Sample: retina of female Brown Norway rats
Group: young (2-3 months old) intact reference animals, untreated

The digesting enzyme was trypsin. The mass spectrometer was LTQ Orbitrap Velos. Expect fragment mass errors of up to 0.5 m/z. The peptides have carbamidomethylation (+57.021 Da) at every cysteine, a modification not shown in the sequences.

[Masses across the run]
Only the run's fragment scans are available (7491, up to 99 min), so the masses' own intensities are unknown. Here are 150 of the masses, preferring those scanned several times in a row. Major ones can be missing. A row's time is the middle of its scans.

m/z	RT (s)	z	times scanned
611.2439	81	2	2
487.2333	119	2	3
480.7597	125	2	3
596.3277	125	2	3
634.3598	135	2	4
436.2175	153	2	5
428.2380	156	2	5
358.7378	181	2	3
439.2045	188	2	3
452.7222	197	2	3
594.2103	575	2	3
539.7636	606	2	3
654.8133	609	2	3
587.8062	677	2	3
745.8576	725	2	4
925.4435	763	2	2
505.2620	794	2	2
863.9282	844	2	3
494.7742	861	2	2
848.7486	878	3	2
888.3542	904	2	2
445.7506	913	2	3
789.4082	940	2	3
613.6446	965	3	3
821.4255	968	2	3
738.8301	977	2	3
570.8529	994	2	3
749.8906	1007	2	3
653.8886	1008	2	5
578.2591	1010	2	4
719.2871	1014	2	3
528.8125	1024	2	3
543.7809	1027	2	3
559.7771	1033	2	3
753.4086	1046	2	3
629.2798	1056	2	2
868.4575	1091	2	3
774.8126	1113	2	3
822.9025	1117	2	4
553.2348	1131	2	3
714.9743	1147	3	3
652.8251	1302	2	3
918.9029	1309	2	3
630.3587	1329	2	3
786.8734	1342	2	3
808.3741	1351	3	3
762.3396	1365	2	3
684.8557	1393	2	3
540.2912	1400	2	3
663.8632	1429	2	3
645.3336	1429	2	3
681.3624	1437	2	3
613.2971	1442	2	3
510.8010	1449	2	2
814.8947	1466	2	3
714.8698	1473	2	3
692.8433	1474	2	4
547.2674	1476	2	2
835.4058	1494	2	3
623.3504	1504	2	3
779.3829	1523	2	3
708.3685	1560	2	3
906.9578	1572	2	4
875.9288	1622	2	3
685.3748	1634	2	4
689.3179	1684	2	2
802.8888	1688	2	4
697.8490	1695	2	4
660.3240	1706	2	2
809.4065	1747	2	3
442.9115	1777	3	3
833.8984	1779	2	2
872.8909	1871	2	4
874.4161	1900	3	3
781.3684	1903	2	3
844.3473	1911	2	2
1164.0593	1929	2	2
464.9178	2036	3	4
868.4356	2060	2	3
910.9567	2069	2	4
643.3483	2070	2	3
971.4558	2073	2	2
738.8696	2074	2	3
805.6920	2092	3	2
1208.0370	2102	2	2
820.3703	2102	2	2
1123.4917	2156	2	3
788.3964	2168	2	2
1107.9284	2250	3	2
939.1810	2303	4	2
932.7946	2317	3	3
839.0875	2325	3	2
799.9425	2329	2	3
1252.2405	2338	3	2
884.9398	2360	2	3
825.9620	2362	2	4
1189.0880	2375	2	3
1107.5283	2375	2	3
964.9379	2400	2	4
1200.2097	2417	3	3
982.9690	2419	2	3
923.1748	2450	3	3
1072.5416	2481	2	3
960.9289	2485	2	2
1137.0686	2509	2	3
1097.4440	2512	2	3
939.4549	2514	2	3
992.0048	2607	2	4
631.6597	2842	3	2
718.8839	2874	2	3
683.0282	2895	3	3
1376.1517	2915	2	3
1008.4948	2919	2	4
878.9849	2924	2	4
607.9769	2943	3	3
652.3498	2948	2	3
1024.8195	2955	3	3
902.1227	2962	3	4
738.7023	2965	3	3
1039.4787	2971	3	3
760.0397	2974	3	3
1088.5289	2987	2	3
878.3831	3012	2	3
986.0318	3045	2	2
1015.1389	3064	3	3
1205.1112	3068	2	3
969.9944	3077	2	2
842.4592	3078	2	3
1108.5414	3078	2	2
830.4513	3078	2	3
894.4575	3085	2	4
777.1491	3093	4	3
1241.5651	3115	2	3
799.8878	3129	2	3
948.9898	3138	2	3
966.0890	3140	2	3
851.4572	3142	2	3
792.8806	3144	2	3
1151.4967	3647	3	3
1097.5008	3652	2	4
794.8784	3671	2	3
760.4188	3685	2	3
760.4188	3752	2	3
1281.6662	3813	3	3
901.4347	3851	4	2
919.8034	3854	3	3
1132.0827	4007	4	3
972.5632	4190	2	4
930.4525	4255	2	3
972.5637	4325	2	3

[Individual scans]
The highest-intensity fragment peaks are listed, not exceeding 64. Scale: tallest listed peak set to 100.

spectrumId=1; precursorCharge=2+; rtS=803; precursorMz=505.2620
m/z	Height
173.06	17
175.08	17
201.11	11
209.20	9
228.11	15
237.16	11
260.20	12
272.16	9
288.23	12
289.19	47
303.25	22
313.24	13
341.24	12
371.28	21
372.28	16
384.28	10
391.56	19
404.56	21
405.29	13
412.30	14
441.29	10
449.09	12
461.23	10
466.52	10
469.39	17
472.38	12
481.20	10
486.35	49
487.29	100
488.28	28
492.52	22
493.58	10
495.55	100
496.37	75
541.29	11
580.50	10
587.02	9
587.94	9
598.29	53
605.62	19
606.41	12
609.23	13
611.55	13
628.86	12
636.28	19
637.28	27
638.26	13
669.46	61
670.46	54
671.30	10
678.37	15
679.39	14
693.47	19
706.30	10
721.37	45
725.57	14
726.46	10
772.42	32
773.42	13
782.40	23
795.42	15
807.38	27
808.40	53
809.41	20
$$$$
Sequences that fit:
1. AGVLAGHDNR: almost certain, 99%
Source protein: Guanine nucleotide-binding protein G(I)/G(S)/G(T) subunit beta-1 (Gnb1, P54311) (or a close relative)
Fragment matches:
y1 175.08
b3 228.11
y2-NH3 272.16
y2 289.19
a4 313.24
b4 341.24
b5 412.30
y8++ or a6 441.29
b6 469.39
y4 541.29
y5 598.29
y6 669.46
b8 721.37
y7 782.40

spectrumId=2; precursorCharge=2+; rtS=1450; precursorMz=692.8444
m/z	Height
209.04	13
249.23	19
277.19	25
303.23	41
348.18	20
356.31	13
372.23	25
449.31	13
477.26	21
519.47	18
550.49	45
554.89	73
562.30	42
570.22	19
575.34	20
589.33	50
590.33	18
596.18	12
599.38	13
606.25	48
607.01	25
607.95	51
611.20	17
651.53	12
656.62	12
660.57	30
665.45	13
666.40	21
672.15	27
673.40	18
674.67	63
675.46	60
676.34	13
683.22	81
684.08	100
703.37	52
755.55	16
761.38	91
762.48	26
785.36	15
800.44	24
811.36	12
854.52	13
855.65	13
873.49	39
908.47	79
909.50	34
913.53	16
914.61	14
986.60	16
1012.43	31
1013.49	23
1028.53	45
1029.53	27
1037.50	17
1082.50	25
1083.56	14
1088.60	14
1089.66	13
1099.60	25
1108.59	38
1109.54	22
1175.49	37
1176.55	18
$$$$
Sequences that fit:
1. YLAEFATGNDRK: almost certain, 99%
Source protein: 14-3-3 protein epsilon (Ywhae, P62260)
Fragment matches:
a2 249.23
b2 277.19
y2 303.23
b3 348.18
a4 449.31
b4 477.26
y9++ 519.47
y10++ 554.89
y5 589.33
y5 isotope 590.33
b5-H2O 606.25
prec-H2O++ 684.08
y7 761.38
y7 isotope 762.48
y8 908.47
y8 isotope 909.50
y9 1037.50
b10 1082.50
b10 isotope 1083.56
y10 1108.59
y10 isotope 1109.54

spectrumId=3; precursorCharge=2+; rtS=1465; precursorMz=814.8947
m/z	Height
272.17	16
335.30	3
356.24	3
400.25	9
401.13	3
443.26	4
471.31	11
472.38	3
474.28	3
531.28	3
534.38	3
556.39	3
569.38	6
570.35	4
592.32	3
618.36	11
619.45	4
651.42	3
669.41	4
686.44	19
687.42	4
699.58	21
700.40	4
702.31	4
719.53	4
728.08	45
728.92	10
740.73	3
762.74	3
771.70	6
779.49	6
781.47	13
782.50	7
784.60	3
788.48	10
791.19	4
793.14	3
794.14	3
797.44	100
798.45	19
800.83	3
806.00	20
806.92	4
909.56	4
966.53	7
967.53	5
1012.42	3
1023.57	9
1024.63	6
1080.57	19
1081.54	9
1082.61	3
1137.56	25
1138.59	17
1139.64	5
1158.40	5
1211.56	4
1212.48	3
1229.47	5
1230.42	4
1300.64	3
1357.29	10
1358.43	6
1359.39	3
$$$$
Sequences that fit:
1. SSGPYGGGGQYFAKPR: almost certain, 99%
Source protein: Heterogeneous nuclear ribonucleoprotein A1 (Hnrnpa1, P04256)
Fragment matches:
y2 272.17
y3 400.25
y3 isotope 401.13
y4 471.31
y4 isotope 472.38
b5-H2O 474.28
b6-H2O 531.28
y11++ 569.38
y5 618.36
y5 isotope 619.45
y13++ 699.58
b9-H2O 702.31
y14++ or b15++ 728.08
y6 781.47
y6 isotope 782.50
prec-H2O++ 806.00
y7 909.56
y8 966.53
y8 isotope 967.53
y9 1023.57
y9 isotope 1024.63
y10 1080.57
y10 isotope 1081.54
y11 1137.56
y11 isotope 1138.59
b12 1158.40
b13-H2O 1211.56
b13 1229.47
b13 isotope 1230.42
y12 1300.64

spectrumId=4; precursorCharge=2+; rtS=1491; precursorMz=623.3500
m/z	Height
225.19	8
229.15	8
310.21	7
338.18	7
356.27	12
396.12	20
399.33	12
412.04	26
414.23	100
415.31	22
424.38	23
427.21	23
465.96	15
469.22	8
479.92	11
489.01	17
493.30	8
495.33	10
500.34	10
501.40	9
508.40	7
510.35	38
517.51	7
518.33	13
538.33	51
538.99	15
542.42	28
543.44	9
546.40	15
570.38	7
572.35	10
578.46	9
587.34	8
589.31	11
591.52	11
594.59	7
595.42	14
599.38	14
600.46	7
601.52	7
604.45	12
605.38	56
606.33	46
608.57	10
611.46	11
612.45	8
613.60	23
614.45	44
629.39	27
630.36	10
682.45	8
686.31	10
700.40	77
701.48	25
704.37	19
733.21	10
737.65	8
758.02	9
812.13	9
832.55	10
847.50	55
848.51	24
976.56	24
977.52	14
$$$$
Sequences that fit:
1. GIVEFASKPAAR: almost certain, 99%
Source protein: Splicing factor proline and glutamine rich (Sfpq, A0ABZ3NND6)
Fragment matches:
y2-NH3 229.15
b4 399.33
y4 414.23
y4 isotope 415.31
y8++ 424.38
y9++ 489.01
a5 518.33
y10++ 538.33
y5 542.42
y5 isotope 543.44
b5 546.40
a6 589.31
b6-H2O 599.38
b6-H2O isotope 600.46
prec-H2O++ 614.45
y6 629.39
y6 isotope 630.36
y7-H2O 682.45
b7-H2O 686.31
y7 700.40
y7 isotope 701.48
b7 704.37
b8 832.55
y8 847.50
y8 isotope 848.51
y9 976.56
y9 isotope 977.52

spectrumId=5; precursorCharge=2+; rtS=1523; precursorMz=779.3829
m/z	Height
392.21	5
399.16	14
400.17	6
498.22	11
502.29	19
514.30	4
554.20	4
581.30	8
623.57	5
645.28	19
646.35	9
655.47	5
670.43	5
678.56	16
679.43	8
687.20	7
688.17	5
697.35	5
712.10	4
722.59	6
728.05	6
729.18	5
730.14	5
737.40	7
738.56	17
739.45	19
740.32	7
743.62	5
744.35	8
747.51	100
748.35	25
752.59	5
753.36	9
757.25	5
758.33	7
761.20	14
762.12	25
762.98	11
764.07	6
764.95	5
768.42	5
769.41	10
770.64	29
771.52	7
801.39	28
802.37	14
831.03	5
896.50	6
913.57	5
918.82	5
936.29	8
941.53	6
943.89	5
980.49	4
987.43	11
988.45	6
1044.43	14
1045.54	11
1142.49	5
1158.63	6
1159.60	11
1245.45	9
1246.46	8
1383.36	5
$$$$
Sequences that fit:
1. LAQSNGWGVM[+15.9949]VSHR: almost certain, 99%
Source protein: Alpha-enolase (Eno1, P04764) (or a close relative)
Fragment matches:
y3 399.16
b4 400.17
y4 498.22
b5 514.30
b6-NH3 554.20
y5 645.28
y5 isotope 646.35
y6 744.35
b7 757.25
prec-H2O++ 770.64
y7 801.39
y7 isotope 802.37
b9-NH3 896.50
y8 987.43
y8 isotope 988.45
y9 1044.43
y9 isotope 1045.54
b11-NH3 1142.49
y10 1158.63
b11 1159.60
y11 1245.45

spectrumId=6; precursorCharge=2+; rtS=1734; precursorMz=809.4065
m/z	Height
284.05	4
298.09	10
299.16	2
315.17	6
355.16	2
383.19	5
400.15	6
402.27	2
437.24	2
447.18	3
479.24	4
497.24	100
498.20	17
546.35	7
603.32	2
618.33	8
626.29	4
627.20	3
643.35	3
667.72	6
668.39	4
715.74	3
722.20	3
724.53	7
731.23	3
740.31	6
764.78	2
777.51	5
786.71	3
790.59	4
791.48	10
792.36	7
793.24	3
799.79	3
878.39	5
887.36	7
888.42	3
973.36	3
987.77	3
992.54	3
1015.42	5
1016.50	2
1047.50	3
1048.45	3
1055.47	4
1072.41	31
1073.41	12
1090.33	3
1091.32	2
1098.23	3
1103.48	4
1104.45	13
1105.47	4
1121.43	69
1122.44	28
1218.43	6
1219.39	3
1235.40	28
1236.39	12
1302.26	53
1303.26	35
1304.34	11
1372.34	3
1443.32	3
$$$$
Sequences that fit:
1. VALVYGQM[+15.9949]NEPPGAR: almost certain, 99%
Source protein: ATP synthase F(1) complex catalytic subunit beta, mitochondrial (Atp5f1b, P10719)
Fragment matches:
b3 284.05
a4 355.16
y4 400.15
y5-H2O 479.24
y5 497.24
y5 isotope 498.20
b5 546.35
b6 603.32
y11++ 618.33
y6 626.29
y12++ 667.72
y7-H2O 722.20
b7 731.23
y7 740.31
b8 878.39
y8 887.36
y8 isotope 888.42
b9 992.54
y9 1015.42
y9 isotope 1016.50
y10-NH3 1055.47
y10 1072.41
y10 isotope 1073.41
b10-H2O 1103.48
b10-NH3 1104.45
b10-NH3 isotope 1105.47
b10 1121.43
b10 isotope 1122.44
y11 1235.40
y11 isotope 1236.39

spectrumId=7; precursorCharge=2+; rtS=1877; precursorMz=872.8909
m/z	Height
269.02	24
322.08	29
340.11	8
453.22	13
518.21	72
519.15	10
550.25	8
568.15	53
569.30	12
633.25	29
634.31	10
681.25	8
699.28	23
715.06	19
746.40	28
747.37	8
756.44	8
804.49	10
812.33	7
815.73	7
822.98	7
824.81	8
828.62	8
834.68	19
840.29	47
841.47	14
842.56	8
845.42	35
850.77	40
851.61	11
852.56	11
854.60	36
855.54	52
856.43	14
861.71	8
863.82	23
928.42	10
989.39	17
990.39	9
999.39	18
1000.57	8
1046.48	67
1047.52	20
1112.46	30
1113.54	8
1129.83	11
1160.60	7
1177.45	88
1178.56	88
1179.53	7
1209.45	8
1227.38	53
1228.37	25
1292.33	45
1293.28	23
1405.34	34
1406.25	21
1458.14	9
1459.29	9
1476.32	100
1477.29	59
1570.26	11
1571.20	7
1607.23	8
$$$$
Sequences that fit:
1. HMALDMGNEIDTQNR: almost certain, 99%
Source protein: Synaptosomal-associated protein 25 (Snap25, P60881)
Fragment matches:
b2 269.02
b3-H2O 322.08
b3 340.11
b4 453.22
y4 518.21
y4 isotope 519.15
b5-H2O 550.25
b5 568.15
b5 isotope 569.30
y5 633.25
y5 isotope 634.31
b6-H2O 681.25
b6 699.28
y6 746.40
y6 isotope 747.37
b7 756.44
y14++ 804.49
prec-H2O++ 863.82
y8 989.39
y8 isotope 990.39
b9 999.39
b9 isotope 1000.57
y9 1046.48
y9 isotope 1047.52
b10 1112.46
b10 isotope 1113.54
y10-NH3 1160.60
y10 1177.45
b11-H2O 1209.45
b11 1227.38
b11 isotope 1228.37
y11 1292.33
y11 isotope 1293.28
y12 1405.34
y12 isotope 1406.25
y13 1476.32
y13 isotope 1477.29

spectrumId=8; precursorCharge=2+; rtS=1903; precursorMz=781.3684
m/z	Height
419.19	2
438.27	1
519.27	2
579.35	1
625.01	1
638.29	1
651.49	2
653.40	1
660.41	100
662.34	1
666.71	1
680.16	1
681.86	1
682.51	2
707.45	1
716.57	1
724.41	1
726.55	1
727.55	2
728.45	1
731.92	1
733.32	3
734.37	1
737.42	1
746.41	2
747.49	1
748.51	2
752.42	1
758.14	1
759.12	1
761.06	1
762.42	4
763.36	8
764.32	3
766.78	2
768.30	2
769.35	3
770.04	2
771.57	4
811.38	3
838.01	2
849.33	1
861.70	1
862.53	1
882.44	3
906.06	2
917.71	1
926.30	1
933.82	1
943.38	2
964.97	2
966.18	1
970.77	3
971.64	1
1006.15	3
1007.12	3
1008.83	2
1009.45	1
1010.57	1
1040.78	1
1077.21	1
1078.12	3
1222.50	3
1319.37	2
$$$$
Sequences that fit:
1. ELPPDQAEYCIAR: almost certain, 99%
Source protein: Alpha-actinin-4 (Actn4, Q9QXQ0) (or a close relative)
Fragment matches:
y11++ 660.41
y5 682.51
b7-H2O 733.32
y6 811.38
y7 882.44
y10 1222.50

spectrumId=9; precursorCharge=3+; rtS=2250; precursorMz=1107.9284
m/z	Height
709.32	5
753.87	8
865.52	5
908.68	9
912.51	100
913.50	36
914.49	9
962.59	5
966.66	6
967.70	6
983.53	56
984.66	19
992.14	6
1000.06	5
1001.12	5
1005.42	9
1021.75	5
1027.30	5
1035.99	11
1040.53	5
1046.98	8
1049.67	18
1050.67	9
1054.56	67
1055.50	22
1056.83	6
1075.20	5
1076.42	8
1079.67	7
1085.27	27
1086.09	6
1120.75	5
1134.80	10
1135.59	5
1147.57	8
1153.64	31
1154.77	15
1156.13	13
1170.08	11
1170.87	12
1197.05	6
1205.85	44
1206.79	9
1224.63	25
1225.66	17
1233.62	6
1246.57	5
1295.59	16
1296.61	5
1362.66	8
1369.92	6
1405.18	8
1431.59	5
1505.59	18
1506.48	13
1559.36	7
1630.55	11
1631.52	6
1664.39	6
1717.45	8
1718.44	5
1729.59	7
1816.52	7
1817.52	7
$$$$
Sequences that fit:
1. VPATSKPSPTPTPTPAGAASPLAAVAAPATEAPQAK: highly likely, 90%
Source protein: Neural cell adhesion molecule 1 (Ncam1, A0A8I6ACD2)
Fragment matches:
b9 865.52
y9 912.51
y9 isotope 913.50
b10 966.66
y10 983.53
y10 isotope 984.66
b23-H2O++ 1040.53
b23++ 1049.67
y11 1054.56
y11 isotope 1055.50
y24++ 1079.67
b24++ 1085.27
b25++ 1134.80
b12-NH3 1147.57
y12 1153.64
y12 isotope 1154.77
b26++ or y26-NH3++ 1170.08
b27++ 1205.85
y13 1224.63
y13 isotope 1225.66
y14 1295.59
y14 isotope 1296.61
b14 1362.66
y30++ 1369.92

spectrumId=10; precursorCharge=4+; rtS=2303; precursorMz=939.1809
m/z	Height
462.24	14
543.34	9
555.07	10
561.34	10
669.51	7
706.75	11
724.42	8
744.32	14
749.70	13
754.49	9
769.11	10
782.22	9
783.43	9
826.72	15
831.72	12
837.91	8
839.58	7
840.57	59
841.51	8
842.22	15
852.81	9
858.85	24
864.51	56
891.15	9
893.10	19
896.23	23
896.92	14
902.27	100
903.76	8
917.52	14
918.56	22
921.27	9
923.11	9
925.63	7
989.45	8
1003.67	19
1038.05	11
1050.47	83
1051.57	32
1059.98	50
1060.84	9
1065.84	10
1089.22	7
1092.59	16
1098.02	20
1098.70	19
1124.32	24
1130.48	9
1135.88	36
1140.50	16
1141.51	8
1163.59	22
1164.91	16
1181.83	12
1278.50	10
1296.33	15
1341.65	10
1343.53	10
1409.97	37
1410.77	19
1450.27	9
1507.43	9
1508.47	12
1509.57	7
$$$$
Sequences that fit:
1. HGGYQPSDEHKTDLNPDNLQGGDDLDPNYVLSSR: almost certain, 99%
Source protein: Creatine kinase B-type (Ckb, P07335)
Fragment matches:
y4 462.24
b5 or y5-H2O 543.34
y5 561.34
y6 724.42
y14++ 754.49
b15++ 840.57
b8 842.22
b24+++ 864.51
b25+++ 902.27
y8-H2O 917.52
y18++ 989.45
b18++ 1003.67
y19++ 1038.05
y9 1050.47
y9 isotope 1051.57
b19++ 1059.98
b20++ 1124.32
b31+++ 1135.88
y10 1163.59
y11 1278.50
b24++ 1296.33
b25-H2O++ 1343.53
b26++ 1409.97
y14 or b28-NH3++ 1507.43

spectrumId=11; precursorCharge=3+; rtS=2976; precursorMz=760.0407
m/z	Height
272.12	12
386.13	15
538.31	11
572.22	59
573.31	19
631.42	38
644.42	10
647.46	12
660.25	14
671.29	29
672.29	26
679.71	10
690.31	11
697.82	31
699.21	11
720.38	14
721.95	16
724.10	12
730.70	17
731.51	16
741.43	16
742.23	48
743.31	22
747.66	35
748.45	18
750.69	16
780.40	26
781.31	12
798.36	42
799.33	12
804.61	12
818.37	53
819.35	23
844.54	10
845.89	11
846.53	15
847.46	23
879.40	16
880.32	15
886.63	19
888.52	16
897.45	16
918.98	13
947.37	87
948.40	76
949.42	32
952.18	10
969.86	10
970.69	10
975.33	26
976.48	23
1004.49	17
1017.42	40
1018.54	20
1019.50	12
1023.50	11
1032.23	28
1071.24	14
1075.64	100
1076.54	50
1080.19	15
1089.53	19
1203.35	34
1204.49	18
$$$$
Sequences that fit:
1. KSCGQVVEEWKEFVWNPR: almost certain, 99%
Source protein: Sodium/potassium-transporting ATPase subunit beta-2 (Atp1b2, P13638)
Fragment matches:
y2 272.12
y3 386.13
y8++ 538.31
y4 572.22
y4 isotope 573.31
y9++ 631.42
b6 660.25
y5 671.29
b12-H2O++ 721.95
b12++ 730.70
b13++ 804.61
y6 818.37
y6 isotope 819.35
y7 947.37
y15++ 952.18
b9 1017.42
b9 isotope 1018.54
y16++ 1032.23
y17++ or y8 1075.64
b10 1203.35
b10 isotope 1204.49

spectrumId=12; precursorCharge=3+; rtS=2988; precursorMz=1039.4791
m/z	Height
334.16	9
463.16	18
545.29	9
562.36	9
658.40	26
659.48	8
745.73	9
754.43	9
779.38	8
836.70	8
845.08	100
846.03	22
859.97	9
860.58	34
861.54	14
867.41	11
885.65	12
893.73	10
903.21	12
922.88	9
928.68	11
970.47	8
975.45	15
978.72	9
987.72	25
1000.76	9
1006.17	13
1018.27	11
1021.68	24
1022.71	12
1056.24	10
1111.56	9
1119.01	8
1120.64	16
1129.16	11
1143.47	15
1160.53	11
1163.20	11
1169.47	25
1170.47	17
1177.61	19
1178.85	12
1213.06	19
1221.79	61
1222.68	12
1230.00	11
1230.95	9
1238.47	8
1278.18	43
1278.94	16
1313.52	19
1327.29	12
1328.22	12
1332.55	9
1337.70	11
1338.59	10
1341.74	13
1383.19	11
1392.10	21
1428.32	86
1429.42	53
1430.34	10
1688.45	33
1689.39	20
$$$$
Sequences that fit:
1. FWEVISDEHGIDPTGTYHGDSDLQLER: almost certain, 99%
Source protein: Tubulin beta-4B chain (Tubb4b, Q6P9T8)
Fragment matches:
b2 334.16
b3 463.16
y4 545.29
b4 562.36
y5 658.40
y5 isotope 659.48
y13++ 745.73
b13-H2O++ 754.43
y15++ 845.08
y7 860.58
y7 isotope 861.54
y24+++ 885.65
y25+++ 928.68
y8 975.45
y18++ 987.72
y19++ 1056.24
y20-H2O++ 1111.56
y20++ 1120.64
b20++ 1129.16
b9 1143.47
y10 1169.47
y10 isotope 1170.47
y22++ 1221.79
b22++ 1230.00
y23++ 1278.18
b11 1313.52
y11 1332.55
b24-H2O++ 1341.74
y25-H2O++ 1383.19
y25++ 1392.10

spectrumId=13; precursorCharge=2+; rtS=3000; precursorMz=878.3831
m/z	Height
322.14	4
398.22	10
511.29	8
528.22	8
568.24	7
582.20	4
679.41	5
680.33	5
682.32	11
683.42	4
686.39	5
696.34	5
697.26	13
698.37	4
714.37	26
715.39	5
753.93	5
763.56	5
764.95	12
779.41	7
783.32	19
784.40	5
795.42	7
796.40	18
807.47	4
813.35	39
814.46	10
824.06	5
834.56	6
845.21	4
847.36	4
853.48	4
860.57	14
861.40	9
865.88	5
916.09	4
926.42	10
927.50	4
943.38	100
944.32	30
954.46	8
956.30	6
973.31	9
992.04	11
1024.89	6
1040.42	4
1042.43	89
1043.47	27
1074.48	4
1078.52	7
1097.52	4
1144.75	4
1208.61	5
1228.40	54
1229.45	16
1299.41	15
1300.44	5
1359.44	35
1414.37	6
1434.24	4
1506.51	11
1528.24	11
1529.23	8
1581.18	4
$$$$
Sequences that fit:
1. NINDAWVCTNDMFR: almost certain, 99%
Source protein: Nuclear transport factor 2 (Nutf2, P61972)
Fragment matches:
y2 322.14
b5-NH3 511.29
b5 528.22
y4 568.24
y5 682.32
y5 isotope 683.42
a6 686.39
b6-H2O 696.34
b6-NH3 697.26
b6-NH3 isotope 698.37
b6 714.37
b6 isotope 715.39
y12++ 764.95
y6 783.32
y6 isotope 784.40
b7-H2O 795.42
b7-NH3 796.40
b7 813.35
b7 isotope 814.46
y7-NH3 926.42
y7-NH3 isotope 927.50
y7 943.38
y7 isotope 944.32
b8-NH3 956.30
b8 973.31
y8 1042.43
y8 isotope 1043.47
b9 1074.48
y9 1228.40
y9 isotope 1229.45
y10 1299.41
y10 isotope 1300.44

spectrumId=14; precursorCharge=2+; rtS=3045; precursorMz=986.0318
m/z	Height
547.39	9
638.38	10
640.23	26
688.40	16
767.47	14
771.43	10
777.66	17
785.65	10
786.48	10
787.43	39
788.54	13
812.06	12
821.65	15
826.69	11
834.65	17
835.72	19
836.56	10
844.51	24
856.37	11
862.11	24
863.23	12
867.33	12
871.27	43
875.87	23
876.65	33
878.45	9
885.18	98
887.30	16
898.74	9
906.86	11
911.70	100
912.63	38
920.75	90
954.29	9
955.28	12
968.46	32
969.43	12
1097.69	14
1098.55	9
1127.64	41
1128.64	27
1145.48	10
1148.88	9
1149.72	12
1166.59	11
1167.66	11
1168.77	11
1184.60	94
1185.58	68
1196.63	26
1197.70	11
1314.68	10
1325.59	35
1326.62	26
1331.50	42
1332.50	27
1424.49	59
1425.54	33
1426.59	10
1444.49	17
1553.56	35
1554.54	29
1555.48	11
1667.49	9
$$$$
Sequences that fit:
1. VVAEQLFGPRVEVENTAL: almost certain, 99%
Source protein: Retinaldehyde-binding protein 1 (Rlbp1, A6JC48)
Fragment matches:
y5 547.39
b6 640.23
b7 787.43
b7 isotope 788.54
b8 844.51
y8-H2O 856.37
b16++ 885.18
b17++ 920.75
b10 1097.69
b10 isotope 1098.55
y10 1127.64
y10 isotope 1128.64
y11-H2O 1166.59
y11 1184.60
y11 isotope 1185.58
b11 1196.63
b11 isotope 1197.70
y12-NH3 1314.68
b12 1325.59
b12 isotope 1326.62
y12 1331.50
y12 isotope 1332.50
b13 1424.49
b13 isotope 1425.54
y13 1444.49
b14 1553.56
b14 isotope 1554.54

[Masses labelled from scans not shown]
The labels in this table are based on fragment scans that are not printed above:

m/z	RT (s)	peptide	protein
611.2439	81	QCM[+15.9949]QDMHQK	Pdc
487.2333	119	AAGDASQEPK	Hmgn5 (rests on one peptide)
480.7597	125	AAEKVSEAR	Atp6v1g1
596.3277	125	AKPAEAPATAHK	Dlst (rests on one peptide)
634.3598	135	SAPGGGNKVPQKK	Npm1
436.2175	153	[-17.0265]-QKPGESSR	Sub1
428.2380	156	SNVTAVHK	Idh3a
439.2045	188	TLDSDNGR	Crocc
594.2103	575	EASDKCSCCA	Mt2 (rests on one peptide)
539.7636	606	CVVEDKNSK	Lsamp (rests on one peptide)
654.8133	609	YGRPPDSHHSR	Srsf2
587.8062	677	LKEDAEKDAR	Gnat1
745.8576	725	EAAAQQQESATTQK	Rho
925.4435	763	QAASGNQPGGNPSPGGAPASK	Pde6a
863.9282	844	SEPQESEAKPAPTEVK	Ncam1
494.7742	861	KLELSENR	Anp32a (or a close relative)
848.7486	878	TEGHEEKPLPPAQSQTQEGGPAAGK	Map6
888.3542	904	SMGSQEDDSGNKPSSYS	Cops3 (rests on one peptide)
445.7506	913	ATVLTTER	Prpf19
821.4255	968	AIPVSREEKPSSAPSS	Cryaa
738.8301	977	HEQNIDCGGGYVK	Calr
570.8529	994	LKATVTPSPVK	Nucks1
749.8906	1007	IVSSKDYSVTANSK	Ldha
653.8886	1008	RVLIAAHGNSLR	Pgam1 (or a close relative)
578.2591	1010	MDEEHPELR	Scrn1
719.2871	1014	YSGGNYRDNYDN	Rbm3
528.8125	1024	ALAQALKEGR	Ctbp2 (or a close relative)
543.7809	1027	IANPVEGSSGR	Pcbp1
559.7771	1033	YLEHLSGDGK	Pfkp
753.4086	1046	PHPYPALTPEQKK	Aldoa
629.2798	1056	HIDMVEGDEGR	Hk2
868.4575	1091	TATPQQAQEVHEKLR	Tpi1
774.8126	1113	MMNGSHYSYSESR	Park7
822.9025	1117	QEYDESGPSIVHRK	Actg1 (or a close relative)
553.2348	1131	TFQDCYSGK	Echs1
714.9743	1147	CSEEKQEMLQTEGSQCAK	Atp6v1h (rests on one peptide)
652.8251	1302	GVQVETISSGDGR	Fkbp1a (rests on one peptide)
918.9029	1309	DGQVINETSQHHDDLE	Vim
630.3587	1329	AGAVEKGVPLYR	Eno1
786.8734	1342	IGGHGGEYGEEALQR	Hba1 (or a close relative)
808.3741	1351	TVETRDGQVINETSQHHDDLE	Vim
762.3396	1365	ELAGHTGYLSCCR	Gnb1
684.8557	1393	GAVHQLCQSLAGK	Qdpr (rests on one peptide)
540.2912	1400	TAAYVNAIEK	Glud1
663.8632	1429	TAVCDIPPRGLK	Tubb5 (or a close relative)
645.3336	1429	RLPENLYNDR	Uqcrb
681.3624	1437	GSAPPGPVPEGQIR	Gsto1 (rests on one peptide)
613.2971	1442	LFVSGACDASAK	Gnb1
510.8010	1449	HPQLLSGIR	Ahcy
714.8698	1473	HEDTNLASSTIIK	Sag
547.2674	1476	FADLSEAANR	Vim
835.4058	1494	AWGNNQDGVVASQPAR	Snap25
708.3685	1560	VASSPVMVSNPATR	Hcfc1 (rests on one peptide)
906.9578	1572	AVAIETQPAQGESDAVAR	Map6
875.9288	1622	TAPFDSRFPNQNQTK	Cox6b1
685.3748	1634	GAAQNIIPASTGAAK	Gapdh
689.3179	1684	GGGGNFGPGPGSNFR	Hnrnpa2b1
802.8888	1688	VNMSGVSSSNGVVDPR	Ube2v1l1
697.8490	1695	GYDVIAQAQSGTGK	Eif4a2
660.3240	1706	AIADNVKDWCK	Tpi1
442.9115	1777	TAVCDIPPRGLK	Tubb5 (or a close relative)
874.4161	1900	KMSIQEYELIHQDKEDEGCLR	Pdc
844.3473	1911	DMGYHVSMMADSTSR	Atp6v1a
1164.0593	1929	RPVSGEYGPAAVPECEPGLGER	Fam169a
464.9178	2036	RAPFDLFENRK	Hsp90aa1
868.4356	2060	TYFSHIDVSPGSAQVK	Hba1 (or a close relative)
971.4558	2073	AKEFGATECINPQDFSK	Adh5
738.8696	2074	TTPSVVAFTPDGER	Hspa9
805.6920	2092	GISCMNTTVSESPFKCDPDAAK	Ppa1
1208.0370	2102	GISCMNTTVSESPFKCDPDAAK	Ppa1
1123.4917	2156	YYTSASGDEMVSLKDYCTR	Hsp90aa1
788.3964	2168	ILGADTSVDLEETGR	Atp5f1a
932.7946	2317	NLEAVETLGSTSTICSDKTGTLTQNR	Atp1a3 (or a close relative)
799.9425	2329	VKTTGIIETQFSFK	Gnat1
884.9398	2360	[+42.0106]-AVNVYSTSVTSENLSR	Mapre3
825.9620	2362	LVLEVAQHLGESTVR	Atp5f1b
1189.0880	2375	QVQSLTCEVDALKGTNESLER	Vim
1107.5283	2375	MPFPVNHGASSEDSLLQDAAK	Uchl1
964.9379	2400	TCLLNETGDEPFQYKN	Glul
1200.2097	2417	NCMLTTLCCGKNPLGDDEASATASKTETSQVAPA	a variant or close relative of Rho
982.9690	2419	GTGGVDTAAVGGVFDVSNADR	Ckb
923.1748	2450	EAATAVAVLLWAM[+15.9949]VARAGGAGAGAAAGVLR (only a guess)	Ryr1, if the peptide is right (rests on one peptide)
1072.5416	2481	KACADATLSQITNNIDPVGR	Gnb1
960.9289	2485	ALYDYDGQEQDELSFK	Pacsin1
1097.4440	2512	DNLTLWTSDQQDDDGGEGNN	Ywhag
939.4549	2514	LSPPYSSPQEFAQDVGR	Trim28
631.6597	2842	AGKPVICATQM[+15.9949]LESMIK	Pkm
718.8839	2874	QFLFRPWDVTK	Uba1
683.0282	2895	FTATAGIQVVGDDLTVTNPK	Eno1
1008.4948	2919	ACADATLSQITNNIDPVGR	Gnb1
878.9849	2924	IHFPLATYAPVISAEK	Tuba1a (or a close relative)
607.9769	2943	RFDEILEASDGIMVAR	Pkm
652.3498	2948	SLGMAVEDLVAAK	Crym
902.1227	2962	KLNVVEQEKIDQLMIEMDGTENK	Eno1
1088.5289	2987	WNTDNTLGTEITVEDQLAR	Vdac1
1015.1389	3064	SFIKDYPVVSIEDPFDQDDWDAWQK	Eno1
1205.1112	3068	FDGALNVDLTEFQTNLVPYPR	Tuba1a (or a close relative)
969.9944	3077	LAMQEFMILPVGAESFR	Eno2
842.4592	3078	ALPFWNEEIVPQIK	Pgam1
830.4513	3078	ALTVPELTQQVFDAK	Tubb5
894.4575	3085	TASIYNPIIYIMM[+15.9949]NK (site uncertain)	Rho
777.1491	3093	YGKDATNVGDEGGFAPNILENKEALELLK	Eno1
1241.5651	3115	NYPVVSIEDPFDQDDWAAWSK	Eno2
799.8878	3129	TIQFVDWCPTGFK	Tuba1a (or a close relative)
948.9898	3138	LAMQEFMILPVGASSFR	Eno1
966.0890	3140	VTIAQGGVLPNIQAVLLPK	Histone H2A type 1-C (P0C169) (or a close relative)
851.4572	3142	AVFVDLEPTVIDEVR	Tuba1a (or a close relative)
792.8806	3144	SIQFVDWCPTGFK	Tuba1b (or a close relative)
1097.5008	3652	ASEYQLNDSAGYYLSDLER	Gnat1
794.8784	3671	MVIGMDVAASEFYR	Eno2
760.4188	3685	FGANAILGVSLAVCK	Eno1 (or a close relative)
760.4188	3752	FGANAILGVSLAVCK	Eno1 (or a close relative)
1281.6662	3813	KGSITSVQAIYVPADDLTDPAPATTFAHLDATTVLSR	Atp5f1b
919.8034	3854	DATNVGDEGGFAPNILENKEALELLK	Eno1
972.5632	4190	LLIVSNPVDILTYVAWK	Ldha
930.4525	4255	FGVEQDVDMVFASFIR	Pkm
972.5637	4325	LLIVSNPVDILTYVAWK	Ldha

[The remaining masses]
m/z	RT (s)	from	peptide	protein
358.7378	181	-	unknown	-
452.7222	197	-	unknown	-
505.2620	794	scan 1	AGVLAGHDNR	Gnb1 (or a close relative)
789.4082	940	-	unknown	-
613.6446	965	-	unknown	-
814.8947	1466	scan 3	SSGPYGGGGQYFAKPR	Hnrnpa1
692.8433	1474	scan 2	YLAEFATGNDRK	Ywhae
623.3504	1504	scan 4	GIVEFASKPAAR	Sfpq
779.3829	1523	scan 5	LAQSNGWGVM[+15.9949]VSHR	Eno1 (or a close relative)
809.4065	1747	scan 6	VALVYGQM[+15.9949]NEPPGAR	Atp5f1b
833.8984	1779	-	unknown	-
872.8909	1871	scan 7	HMALDMGNEIDTQNR	Snap25
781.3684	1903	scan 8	ELPPDQAEYCIAR	Actn4 (or a close relative)
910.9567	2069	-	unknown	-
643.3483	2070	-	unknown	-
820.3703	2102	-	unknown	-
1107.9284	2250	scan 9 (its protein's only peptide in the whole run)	VPATSKPSPTPTPTPAGAASPLAAVAAPATEAPQAK	Ncam1 (rests on one peptide)
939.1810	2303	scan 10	HGGYQPSDEHKTDLNPDNLQGGDDLDPNYVLSSR	Ckb
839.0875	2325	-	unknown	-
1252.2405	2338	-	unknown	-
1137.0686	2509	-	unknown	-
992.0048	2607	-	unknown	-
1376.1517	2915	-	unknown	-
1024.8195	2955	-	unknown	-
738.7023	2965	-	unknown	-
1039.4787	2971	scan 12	FWEVISDEHGIDPTGTYHGDSDLQLER	Tubb4b
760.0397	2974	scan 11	KSCGQVVEEWKEFVWNPR	Atp1b2
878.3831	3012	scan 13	NINDAWVCTNDMFR	Nutf2
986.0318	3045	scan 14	VVAEQLFGPRVEVENTAL	Rlbp1
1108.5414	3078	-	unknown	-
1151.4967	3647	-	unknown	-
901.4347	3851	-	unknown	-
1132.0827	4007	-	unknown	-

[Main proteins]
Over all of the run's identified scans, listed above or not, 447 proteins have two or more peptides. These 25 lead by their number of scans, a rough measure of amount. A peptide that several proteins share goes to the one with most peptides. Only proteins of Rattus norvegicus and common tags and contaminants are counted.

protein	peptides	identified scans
Alpha-enolase (Eno1, P04764)	48	202
Glyceraldehyde-3-phosphate dehydrogenase (Gapdh, P04797)	29	168
Tubulin beta-5 chain (Tubb5, P69897)	33	121
Tubulin alpha-1A chain (Tuba1a, P68370) (or a close relative)	28	106
Guanine nucleotide-binding protein G(I)/G(S)/G(T) subunit beta-1 (Gnb1, P54311)	22	102
Pyruvate kinase PKM (Pkm, P11980)	43	91
Actin, cytoplasmic 2 (Actg1, P63259) (or a close relative)	29	87
G protein subunit alpha transducin 1 (Gnat1, D3ZSS5)	27	76
S-arrestin (Sag, P15887)	33	71
Creatine kinase B-type (Ckb, P07335)	24	71
Phosphoglycerate kinase 1 (Pgk1, P16617)	33	68
Fructose-bisphosphate aldolase A (Aldoa, P05065)	30	67
Heat shock protein HSP 90-alpha (Hsp90aa1, P82995)	35	61
Glutamine synthetase (Glul, P09606)	26	57
Ciliary rootlet coiled-coil, rootletin (Crocc, A0A8I5ZM97)	41	53
Sodium/potassium-transporting ATPase subunit alpha-3 (Atp1a3, P06687)	37	52
Clathrin heavy chain 1 (Cltc, P11442)	36	52
Vimentin (Vim, P31000)	34	51
Heat shock cognate 71 kDa protein (Hspa8, P63018)	28	51
ATP synthase F(1) complex catalytic subunit beta, mitochondrial (Atp5f1b, P10719)	24	51
Heterogeneous nuclear ribonucleoproteins A2/B1 (Hnrnpa2b1, A7VJC2)	22	48
Histone H2B type 1 (Q00715)	14	44
Fructose-bisphosphate aldolase C (Aldoc, P09117)	23	43
L-lactate dehydrogenase A chain (Ldha, P04642)	21	40
Phosphoglycerate mutase 1 (Pgam1, P25113)	19	39